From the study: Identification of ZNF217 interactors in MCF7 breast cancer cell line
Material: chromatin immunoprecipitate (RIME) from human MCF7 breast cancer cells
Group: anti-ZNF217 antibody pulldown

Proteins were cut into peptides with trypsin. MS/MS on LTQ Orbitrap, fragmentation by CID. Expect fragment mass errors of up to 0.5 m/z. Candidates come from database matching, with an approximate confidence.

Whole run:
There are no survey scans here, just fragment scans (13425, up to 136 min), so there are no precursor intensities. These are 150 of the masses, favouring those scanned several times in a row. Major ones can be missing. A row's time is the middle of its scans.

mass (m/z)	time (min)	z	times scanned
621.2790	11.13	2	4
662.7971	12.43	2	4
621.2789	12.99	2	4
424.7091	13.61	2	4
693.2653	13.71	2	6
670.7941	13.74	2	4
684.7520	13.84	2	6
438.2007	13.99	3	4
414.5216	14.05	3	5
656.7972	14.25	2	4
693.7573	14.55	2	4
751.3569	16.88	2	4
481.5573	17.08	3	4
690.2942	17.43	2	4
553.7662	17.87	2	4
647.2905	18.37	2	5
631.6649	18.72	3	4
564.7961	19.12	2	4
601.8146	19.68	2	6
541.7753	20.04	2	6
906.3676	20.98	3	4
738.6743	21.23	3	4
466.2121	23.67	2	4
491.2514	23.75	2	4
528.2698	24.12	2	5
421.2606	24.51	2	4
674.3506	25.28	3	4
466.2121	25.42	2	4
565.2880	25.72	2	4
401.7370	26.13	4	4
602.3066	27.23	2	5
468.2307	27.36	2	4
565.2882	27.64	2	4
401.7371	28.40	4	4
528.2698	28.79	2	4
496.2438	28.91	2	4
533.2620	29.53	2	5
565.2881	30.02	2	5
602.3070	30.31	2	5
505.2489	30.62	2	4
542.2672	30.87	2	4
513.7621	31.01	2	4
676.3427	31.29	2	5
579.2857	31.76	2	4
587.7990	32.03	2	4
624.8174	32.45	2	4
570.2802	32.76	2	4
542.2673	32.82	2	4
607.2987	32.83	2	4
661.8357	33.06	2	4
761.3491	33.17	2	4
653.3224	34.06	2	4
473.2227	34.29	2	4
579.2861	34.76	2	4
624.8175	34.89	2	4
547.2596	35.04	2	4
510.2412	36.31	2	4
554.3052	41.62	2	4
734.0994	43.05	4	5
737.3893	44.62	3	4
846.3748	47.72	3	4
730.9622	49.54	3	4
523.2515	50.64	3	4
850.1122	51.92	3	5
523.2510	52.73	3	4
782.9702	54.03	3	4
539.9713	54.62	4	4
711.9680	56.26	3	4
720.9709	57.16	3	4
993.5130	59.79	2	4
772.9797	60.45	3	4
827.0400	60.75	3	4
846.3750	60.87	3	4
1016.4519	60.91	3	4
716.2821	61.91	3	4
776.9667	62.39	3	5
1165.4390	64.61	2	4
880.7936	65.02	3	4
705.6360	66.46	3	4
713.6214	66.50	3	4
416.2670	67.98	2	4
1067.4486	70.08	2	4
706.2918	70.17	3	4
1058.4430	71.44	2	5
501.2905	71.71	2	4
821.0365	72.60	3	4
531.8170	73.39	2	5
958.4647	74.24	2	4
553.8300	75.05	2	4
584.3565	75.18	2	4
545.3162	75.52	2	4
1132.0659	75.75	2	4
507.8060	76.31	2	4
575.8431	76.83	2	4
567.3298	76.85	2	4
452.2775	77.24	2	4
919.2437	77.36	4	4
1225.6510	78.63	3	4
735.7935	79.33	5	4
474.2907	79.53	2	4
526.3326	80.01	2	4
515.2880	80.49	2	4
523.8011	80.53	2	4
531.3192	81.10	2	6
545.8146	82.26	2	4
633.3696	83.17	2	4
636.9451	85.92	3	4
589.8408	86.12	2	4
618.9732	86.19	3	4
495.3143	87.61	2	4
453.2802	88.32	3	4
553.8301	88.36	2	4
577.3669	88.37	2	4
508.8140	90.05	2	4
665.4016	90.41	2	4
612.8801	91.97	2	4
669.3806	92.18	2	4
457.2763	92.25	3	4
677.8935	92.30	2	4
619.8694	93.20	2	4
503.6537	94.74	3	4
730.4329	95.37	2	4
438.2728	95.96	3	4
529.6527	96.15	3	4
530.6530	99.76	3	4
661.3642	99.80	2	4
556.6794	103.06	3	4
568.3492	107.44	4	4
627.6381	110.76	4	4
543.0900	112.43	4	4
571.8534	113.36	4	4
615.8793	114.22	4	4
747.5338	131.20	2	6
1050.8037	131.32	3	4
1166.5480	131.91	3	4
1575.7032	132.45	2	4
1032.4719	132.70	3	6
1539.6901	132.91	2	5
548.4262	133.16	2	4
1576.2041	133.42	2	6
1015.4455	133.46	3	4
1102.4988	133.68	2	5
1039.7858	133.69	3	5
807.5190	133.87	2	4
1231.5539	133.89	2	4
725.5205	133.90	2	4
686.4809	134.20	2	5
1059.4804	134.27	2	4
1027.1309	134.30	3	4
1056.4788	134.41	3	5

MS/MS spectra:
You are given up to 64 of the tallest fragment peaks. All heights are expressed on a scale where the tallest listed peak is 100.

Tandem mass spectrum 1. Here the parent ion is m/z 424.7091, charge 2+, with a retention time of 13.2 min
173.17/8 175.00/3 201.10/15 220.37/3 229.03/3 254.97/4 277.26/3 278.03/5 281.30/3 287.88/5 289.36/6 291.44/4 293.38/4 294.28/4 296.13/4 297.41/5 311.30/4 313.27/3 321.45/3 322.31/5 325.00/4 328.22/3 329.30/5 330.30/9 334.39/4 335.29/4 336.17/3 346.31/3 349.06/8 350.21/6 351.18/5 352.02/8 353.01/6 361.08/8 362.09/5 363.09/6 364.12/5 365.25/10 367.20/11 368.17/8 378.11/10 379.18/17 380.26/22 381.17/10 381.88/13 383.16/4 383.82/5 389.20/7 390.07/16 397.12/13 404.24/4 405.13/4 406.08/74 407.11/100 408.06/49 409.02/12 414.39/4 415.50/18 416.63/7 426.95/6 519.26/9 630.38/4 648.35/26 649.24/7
Match: SLETENR (prob. 0.90)
Source protein: Keratin, type I cytoskeletal 18 (KRT18, P05783) (or a close relative)
Peaks accounted for: {"648.35": "y5", "201.10": "b2", "519.26": "y4", "330.30": "b3", "173.17": "a2", "649.24": "y5 M+1", "630.38": "y5-H2O", "175.00": "y1"}

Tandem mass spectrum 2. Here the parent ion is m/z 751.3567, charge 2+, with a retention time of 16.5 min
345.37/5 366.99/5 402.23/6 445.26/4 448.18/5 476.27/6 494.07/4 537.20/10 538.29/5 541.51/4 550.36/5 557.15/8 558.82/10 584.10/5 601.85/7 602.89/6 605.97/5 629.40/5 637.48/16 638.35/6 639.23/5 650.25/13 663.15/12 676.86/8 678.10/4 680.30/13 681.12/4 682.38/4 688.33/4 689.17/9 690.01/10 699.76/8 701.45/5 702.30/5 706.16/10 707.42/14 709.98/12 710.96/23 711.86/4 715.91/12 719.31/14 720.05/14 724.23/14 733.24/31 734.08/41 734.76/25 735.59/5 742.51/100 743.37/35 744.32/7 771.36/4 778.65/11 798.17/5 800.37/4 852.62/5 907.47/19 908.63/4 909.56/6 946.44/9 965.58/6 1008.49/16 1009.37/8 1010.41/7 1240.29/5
Match: EVAGHTEQLQM(+15.99)SR (prob. 0.99)
Source protein: Keratin, type I cytoskeletal 19 (KRT19, P08727) (or a close relative)
Peaks accounted for: {"742.51": "precursor-H2O++", "907.47": "y7", "637.48": "y11++", "1008.49": "y8", "724.23": "b7", "650.25": "y5", "706.16": "b7-H2O", "537.20": "y4", "1009.37": "y8 M+1", "601.85": "y10++", "965.58": "b9", "476.27": "b5-H2O", "908.63": "y7 M+1", "494.07": "b5"}

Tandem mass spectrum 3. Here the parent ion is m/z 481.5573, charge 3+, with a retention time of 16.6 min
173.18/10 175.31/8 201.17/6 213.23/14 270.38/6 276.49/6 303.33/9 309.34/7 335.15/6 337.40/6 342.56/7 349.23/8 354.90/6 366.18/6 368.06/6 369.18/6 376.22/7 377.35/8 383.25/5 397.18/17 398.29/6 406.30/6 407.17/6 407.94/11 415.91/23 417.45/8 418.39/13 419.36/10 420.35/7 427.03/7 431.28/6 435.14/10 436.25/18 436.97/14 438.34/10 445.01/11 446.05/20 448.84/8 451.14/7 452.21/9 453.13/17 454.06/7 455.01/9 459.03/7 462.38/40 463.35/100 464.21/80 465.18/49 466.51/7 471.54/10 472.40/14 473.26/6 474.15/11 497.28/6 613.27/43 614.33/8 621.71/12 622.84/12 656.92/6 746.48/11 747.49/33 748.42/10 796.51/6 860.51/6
Match: SIRPDNM(+15.99)SEYSK (prob. 0.95)
Source protein: Histone deacetylase 2 (HDAC2, Q92769) (or a close relative)
Peaks accounted for: {"613.27": "y5", "415.91": "b7++", "436.25": "b4-H2O", "397.18": "y3", "621.71": "y10++", "173.18": "a2", "614.33": "y5 M+1", "201.17": "b2", "398.29": "y3 M+1"}

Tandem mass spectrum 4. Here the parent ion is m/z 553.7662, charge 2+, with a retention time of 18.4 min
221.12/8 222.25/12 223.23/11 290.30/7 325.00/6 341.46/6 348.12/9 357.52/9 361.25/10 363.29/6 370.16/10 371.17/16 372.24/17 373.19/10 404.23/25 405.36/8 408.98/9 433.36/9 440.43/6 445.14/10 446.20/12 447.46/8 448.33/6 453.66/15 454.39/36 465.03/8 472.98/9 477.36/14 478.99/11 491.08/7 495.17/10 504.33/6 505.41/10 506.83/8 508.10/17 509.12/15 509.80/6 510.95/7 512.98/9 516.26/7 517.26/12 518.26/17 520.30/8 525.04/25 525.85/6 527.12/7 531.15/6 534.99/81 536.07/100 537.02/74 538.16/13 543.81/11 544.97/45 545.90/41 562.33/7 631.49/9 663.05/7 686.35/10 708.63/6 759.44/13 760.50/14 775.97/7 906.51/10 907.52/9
Match: VTM(+15.99)QNLNDR (prob. 0.99)
Source protein: Keratin, type I cytoskeletal 10 (KRT10, P13645) (or a close relative), a common contaminant
Peaks accounted for: {"544.97": "precursor-H2O++", "404.23": "y3", "759.44": "y6", "517.26": "y4", "686.35": "b6-NH3", "906.51": "y7", "348.12": "b3", "631.49": "y5", "405.36": "y3 M+1", "290.30": "y2", "562.33": "a5", "504.33": "y8++"}

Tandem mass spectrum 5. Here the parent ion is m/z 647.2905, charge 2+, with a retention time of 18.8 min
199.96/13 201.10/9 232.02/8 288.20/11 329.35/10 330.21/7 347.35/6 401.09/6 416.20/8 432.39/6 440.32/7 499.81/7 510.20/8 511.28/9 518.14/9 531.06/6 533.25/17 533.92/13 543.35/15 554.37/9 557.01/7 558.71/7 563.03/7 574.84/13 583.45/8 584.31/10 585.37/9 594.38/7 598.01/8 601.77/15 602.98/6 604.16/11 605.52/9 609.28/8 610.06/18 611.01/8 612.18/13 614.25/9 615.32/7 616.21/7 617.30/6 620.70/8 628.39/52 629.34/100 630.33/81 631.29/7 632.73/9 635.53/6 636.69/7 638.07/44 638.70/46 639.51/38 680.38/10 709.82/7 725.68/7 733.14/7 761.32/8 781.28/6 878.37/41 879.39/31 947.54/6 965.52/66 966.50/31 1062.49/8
Match: AGAESPTM(+15.99)SVDGR (prob. 0.99)
Source protein: Zinc finger protein 217 (ZNF217, O75362)
Peaks accounted for: {"965.52": "y9", "638.70": "precursor-H2O++", "878.37": "y8", "966.50": "y9 M+1", "533.25": "y5", "612.18": "y12++", "199.96": "b3", "680.38": "y6", "329.35": "b4", "614.25": "b7", "761.32": "b8", "232.02": "y2", "416.20": "b5", "1062.49": "b11", "583.45": "y11++", "347.35": "y3", "781.28": "y7"}

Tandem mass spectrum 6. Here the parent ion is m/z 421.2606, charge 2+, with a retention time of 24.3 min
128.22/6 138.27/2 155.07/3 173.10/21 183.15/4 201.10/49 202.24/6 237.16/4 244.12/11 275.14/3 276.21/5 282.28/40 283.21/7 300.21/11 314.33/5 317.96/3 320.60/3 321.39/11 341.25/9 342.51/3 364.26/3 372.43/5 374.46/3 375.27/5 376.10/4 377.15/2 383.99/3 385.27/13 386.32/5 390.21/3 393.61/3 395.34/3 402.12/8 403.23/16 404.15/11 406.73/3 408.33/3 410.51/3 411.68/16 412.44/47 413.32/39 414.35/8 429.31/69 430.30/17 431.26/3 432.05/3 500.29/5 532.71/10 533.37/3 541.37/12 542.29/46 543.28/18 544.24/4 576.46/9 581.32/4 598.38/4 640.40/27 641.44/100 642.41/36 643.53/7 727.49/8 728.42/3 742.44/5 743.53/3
Match: VTVLGQPK (prob. 0.99)
Source protein: Immunoglobulin lambda-1 light chain (P0DOX8) (or a close relative)
Peaks accounted for: {"641.44": "y6", "429.31": "y4", "201.10": "b2", "412.44": "precursor-H2O++", "542.29": "y5", "282.28": "b3-H2O", "642.41": "y6 M+1", "173.10": "a2", "543.28": "y5 M+1", "430.30": "y4 M+1", "385.27": "a4", "244.12": "y2", "300.21": "b3", "321.39": "y6++", "742.44": "y7", "183.15": "b2-H2O", "581.32": "b6-NH3", "598.38": "b6", "743.53": "y7 M+1", "395.34": "b4-H2O"}

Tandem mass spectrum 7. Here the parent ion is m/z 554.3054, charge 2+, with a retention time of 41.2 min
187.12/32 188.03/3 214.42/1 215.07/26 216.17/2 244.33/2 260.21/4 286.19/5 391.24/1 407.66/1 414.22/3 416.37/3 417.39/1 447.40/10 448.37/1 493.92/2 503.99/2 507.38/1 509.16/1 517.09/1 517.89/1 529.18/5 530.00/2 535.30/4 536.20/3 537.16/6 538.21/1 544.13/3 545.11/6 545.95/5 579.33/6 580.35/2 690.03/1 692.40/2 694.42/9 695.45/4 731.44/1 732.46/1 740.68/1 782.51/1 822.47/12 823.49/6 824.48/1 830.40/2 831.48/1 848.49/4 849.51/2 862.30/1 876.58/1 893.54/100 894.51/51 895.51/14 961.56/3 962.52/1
Match: TIAQDYGVLK (prob. 0.99)
Source protein: Peroxiredoxin-1 (PRDX1, Q06830)
Peaks accounted for: {"893.54": "y8", "894.51": "y8 M+1", "187.12": "a2", "215.07": "b2", "822.47": "y7", "447.40": "y8++", "694.42": "y6", "579.33": "y5", "823.49": "y7 M+1", "286.19": "b3", "529.18": "b5", "848.49": "b8", "695.45": "y6 M+1", "260.21": "y2", "416.37": "y4", "414.22": "b4", "961.56": "b9", "580.35": "y5 M+1", "849.51": "b8 M+1", "530.00": "b5 M+1", "962.52": "b9 M+1"}

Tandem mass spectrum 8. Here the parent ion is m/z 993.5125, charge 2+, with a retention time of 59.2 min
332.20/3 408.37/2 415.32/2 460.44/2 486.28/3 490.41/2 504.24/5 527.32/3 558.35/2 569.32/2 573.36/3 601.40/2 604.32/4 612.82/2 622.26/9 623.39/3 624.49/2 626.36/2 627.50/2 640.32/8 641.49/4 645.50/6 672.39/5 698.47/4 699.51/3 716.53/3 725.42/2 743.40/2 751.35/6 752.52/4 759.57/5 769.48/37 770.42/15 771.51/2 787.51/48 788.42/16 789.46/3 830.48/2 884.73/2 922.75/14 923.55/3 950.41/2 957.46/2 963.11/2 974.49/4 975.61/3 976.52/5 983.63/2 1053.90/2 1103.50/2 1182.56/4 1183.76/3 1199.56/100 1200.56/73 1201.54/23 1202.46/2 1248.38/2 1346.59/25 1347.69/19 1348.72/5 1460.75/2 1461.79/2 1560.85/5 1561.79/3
Match: AAPSVTLFPPSSEELQANK (prob. 0.99)
Source protein: Immunoglobulin lambda constant 2 (IGLC2, P0DOY2) (or a close relative)
Peaks accounted for: {"1199.56": "y11", "1200.56": "y11 M+1", "787.51": "b8", "769.48": "b8-H2O", "1346.59": "y12", "1347.69": "y12 M+1", "788.42": "b8 M+1", "770.42": "b8-H2O M+1", "922.75": "y17++", "622.26": "b7-H2O", "640.32": "b7", "1560.85": "y14", "1182.56": "y11-NH3", "641.49": "b7 M+1", "527.32": "b6", "332.20": "y3", "573.36": "y5", "1561.79": "y14 M+1", "1183.76": "y11-NH3 M+1", "623.39": "b7-H2O M+1"}

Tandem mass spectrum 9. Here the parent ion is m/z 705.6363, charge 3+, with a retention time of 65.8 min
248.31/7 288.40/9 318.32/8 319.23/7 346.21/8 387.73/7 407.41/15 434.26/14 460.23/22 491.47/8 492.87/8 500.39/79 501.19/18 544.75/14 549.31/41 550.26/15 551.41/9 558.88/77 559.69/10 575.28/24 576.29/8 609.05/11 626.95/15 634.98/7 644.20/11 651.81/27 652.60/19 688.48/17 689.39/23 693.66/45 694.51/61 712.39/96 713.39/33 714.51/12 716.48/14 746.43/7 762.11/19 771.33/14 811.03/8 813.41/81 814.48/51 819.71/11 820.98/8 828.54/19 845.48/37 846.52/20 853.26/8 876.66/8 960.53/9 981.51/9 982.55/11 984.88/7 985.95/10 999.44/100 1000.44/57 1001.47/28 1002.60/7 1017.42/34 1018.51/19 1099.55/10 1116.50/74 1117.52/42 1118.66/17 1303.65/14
Match: (-17.03)-QYANDNGVDGVWTYDDATK (prob. 0.99)
Source protein: Immunoglobulin G-binding protein G (spg, P06654, Streptococcus sp.), a common contaminant
Peaks accounted for: {"999.44": "y8", "712.39": "y6", "813.41": "y7", "500.39": "b10-H2O++ or y8++", "558.88": "b11++", "1116.50": "b11", "1000.44": "y8 M+1", "814.48": "y7 M+1", "1117.52": "b11 M+1", "549.31": "y5", "845.48": "b8", "1017.42": "b10", "713.39": "y6 M+1", "651.81": "b12++", "575.28": "b5", "689.39": "b6", "460.23": "b4", "846.52": "b8 M+1", "828.54": "y15++", "762.11": "y14-H2O++", "1018.51": "b10 M+1", "407.41": "y7++", "550.26": "y5 M+1", "626.95": "y11-H2O++", "771.33": "y14++", "434.26": "y4", "982.55": "y8-NH3", "288.40": "b5++", "960.53": "b9", "981.51": "y8-H2O", "876.66": "y16-H2O++", "346.21": "b3", "318.32": "a3", "576.29": "b5 M+1", "248.31": "y2", "746.43": "b7", "984.88": "b18++"}

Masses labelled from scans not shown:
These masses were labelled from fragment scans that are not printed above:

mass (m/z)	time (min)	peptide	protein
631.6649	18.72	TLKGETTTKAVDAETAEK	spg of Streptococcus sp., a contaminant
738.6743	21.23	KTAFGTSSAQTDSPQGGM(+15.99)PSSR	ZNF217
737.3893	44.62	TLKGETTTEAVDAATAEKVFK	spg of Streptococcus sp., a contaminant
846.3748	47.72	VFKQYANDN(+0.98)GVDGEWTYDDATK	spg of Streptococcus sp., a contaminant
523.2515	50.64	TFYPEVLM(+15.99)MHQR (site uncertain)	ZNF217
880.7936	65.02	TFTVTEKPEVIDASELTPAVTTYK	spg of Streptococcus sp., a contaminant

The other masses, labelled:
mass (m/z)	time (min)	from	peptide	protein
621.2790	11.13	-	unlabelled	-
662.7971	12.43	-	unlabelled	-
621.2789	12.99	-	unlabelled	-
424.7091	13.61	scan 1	SLETENR	KRT18 (or a close relative)
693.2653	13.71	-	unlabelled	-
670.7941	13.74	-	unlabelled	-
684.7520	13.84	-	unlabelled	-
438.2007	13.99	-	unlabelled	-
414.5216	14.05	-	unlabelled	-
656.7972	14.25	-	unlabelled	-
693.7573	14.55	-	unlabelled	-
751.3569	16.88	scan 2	EVAGHTEQLQM(+15.99)SR	KRT19 (or a close relative)
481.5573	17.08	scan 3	SIRPDNM(+15.99)SEYSK	HDAC2 (or a close relative)
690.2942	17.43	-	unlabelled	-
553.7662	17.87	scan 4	VTM(+15.99)QNLNDR	KRT10 (or a close relative), a contaminant
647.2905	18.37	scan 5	AGAESPTM(+15.99)SVDGR	ZNF217
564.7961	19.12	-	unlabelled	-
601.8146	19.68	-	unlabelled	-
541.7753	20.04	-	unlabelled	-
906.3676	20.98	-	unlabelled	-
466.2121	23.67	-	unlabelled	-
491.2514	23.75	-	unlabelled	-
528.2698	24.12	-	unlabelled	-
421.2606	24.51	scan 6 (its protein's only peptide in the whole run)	VTVLGQPK	Immunoglobulin lambda-1 light chain (P0DOX8) (or a close relative) (rests on one peptide)
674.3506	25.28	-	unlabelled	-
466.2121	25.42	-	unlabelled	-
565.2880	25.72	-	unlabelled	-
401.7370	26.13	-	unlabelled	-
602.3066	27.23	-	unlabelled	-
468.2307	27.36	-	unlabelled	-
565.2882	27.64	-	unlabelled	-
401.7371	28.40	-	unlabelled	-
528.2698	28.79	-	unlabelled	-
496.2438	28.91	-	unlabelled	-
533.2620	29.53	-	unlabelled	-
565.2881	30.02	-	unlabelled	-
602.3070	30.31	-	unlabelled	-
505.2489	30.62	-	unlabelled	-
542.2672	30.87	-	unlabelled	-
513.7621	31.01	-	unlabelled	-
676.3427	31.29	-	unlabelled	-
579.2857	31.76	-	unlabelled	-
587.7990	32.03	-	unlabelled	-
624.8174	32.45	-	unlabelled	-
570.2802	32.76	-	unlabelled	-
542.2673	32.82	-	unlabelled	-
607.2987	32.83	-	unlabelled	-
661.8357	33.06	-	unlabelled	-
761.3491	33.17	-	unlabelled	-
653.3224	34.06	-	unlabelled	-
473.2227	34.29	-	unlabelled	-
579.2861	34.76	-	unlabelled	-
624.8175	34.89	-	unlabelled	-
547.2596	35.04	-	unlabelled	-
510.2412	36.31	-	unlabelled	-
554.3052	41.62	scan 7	TIAQDYGVLK	PRDX1
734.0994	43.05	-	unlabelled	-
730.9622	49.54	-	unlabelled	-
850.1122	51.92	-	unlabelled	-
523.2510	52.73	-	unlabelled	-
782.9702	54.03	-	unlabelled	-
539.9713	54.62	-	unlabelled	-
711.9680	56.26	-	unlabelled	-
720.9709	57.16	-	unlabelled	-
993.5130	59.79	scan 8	AAPSVTLFPPSSEELQANK	IGLC2 (or a close relative)
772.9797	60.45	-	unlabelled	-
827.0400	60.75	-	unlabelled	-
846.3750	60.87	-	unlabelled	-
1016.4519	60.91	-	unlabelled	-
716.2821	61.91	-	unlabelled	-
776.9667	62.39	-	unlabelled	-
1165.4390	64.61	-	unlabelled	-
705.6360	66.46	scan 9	(-17.03)-QYANDNGVDGVWTYDDATK	spg of Streptococcus sp., a contaminant
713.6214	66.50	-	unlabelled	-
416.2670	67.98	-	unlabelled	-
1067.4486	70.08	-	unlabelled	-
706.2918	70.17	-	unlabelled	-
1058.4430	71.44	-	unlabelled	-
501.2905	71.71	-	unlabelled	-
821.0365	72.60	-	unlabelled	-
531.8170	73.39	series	probably a PEG-type polymer or detergent, in a series 44.026 Da apart in neutral mass	-
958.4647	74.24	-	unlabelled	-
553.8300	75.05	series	probably a PEG-type polymer or detergent, in a series 44.026 Da apart in neutral mass	-
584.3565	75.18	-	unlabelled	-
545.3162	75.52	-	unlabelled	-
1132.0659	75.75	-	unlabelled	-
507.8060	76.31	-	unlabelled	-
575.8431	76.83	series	probably a PEG-type polymer or detergent, in a series 44.026 Da apart in neutral mass	-
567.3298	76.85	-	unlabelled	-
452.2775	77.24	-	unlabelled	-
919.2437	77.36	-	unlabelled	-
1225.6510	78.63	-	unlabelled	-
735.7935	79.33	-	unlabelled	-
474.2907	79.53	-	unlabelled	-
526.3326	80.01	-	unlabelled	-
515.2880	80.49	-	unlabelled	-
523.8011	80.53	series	probably a PEG-type polymer or detergent, in a series 44.026 Da apart in neutral mass	-
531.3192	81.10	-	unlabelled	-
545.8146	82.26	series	probably a PEG-type polymer or detergent, in a series 44.026 Da apart in neutral mass	-
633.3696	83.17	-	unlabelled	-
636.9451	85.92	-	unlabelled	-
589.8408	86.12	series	probably a PEG-type polymer or detergent, in a series 44.026 Da apart in neutral mass	-
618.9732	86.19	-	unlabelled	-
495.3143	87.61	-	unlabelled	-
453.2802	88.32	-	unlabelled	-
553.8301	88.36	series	probably a PEG-type polymer or detergent, in a series 44.026 Da apart in neutral mass	-
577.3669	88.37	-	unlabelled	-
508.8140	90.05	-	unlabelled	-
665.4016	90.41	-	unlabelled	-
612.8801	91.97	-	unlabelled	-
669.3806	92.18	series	probably a PEG-type polymer or detergent, in a series 44.026 Da apart in neutral mass	-
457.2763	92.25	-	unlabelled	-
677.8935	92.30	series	probably a PEG-type polymer or detergent, in a series 44.026 Da apart in neutral mass	-
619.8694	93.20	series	probably a PEG-type polymer or detergent, in a series 44.026 Da apart in neutral mass	-
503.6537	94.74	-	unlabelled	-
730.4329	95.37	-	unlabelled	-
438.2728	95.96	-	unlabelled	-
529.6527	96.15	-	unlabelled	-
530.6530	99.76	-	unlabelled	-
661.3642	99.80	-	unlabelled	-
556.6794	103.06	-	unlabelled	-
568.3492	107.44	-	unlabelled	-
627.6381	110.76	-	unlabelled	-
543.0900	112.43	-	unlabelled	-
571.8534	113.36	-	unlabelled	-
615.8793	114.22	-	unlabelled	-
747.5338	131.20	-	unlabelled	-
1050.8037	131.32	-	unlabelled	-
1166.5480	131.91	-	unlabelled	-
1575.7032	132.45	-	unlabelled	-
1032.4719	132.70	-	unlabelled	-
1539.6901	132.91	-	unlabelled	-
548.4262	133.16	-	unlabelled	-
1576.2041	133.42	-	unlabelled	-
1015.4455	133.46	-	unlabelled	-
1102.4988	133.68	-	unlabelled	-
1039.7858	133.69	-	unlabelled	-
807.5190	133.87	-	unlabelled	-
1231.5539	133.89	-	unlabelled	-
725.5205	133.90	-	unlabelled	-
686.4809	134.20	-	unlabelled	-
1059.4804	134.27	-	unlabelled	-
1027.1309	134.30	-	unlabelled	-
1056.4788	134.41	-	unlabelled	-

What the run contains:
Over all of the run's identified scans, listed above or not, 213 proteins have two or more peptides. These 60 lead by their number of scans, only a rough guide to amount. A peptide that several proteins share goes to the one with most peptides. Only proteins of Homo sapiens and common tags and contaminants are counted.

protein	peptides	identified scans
Immunoglobulin G-binding protein G (spg, P06654, Streptococcus sp.), a common contaminant	42	266
Zinc finger protein 217 (ZNF217, O75362)	50	181
Keratin, type II cytoskeletal 8 (KRT8, P05787)	44	127
Keratin, type I cytoskeletal 18 (KRT18, P05783)	33	102
Keratin, type I cytoskeletal 19 (KRT19, P08727)	21	59
Zinc finger transcription factor Trps1 (TRPS1, Q9UHF7)	29	50
Keratin, type II cytoskeletal 1 (KRT1, P04264), a common contaminant	26	50
Albumin (ALB, P02769, Bos taurus), a common contaminant	20	50
Lysine-specific histone demethylase 1A (KDM1A, O60341)	23	45
Stress-70 protein, mitochondrial (HSPA9, P38646)	22	41
Transcription intermediary factor 1-beta (TRIM28, Q13263)	21	41
Catenin delta-1 (CTNND1, O60716)	23	38
C-terminal-binding protein 1 (CTBP1, Q13363)	14	32
Nucleolin (NCL, P19338)	20	28
Keratin, type I cytoskeletal 9 (KRT9, P35527), a common contaminant	17	28
REST corepressor 1 (RCOR1, Q9UKL0)	15	28
Keratin, type I cytoskeletal 10 (KRT10, P13645), a common contaminant	13	27
Actin, cytoplasmic 2 (ACTG1, P63261) (or a close relative)	10	27
Fatty acid synthase (FASN, P49327)	24	26
Nucleophosmin (NPM1, P06748)	8	26
Heat shock cognate 71 kDa protein (HSPA8, P11142)	17	25
C-terminal-binding protein 2 (CTBP2, P56545)	9	22
Keratin, type II cytoskeletal 2 epidermal (KRT2, P35908), a common contaminant	12	21
Protein arginine N-methyltransferase 5 (PRMT5, O14744)	17	20
Heterogeneous nuclear ribonucleoprotein K (HNRNPK, P61978)	13	20
Septin-8 (SEPTIN8, Q92599)	10	20
Histone deacetylase 2 (HDAC2, Q92769)	9	20
Serine protease 1 (PRSS1, P00760, Bos taurus), a common contaminant	7	20
Heat shock protein HSP 90-beta (HSP90AB1, P08238)	14	19
T-complex protein 1 subunit alpha (TCP1, P17987)	12	17
Eukaryotic initiation factor 4A-I (EIF4A1, P60842)	11	17
Elongation factor 1-alpha 1 (EEF1A1, P68104) (or a close relative)	9	17
Myosin light polypeptide 6 (MYL6, P60660)	7	17
Heterogeneous nuclear ribonucleoproteins A2/B1 (HNRNPA2B1, P22626)	8	16
Aspartate--tRNA ligase, cytoplasmic (DARS1, P14868)	14	15
Tubulin alpha-1A chain (TUBA1A, Q71U36) (or a close relative)	6	15
Grainyhead-like protein 2 homolog (GRHL2, Q6ISB3)	11	14
Pyruvate kinase PKM (PKM, P14618)	11	14
Vacuolar protein sorting-associated protein 26A (VPS26A, O75436)	8	14
X-ray repair cross-complementing protein 6 (XRCC6, P12956)	12	13
Prelamin-A/C (LMNA, P02545)	11	13
Tubulin beta chain (TUBB, P07437)	10	13
Carbonic anhydrase 2 (CA2, P00921, Bos taurus), a common contaminant	10	13
Nicotinamide/nicotinic acid mononucleotide adenylyltransferase 1 (NMNAT1, Q9HAN9)	8	13
Immunoglobulin kappa constant (IGKC, P01834)	5	13
FRAS1-related extracellular matrix protein 2 (FREM2, Q5SZK8)	11	12
Ras-responsive element-binding protein 1 (RREB1, Q92766)	9	12
High mobility group protein B1 (HMGB1, P09429)	8	12
Heterogeneous nuclear ribonucleoprotein U (HNRNPU, Q00839)	7	12
Alpha-S1-casein (CSN1S1, P02662, Bos taurus), a common contaminant	5	12
Septin-7 (SEPTIN7, Q16181)	8	11
Peroxiredoxin-1 (PRDX1, Q06830)	7	11
Beta-lactoglobulin (LGB, P02754, Bos taurus), a common contaminant	7	11
Histone H2A type 1-D (H2AC7, P20671) (or a close relative)	6	11
Nucleolar RNA helicase 2 (DDX21, Q9NR30)	9	10
Splicing factor, proline- and glutamine-rich (SFPQ, P23246)	7	10
Histone H4 (H4C1, P62805)	5	10
Probable ATP-dependent RNA helicase DDX5 (DDX5, P17844)	9	9
ATP-dependent RNA helicase A (DHX9, Q08211)	7	9
Heterogeneous nuclear ribonucleoprotein F (HNRNPF, P52597)	7	9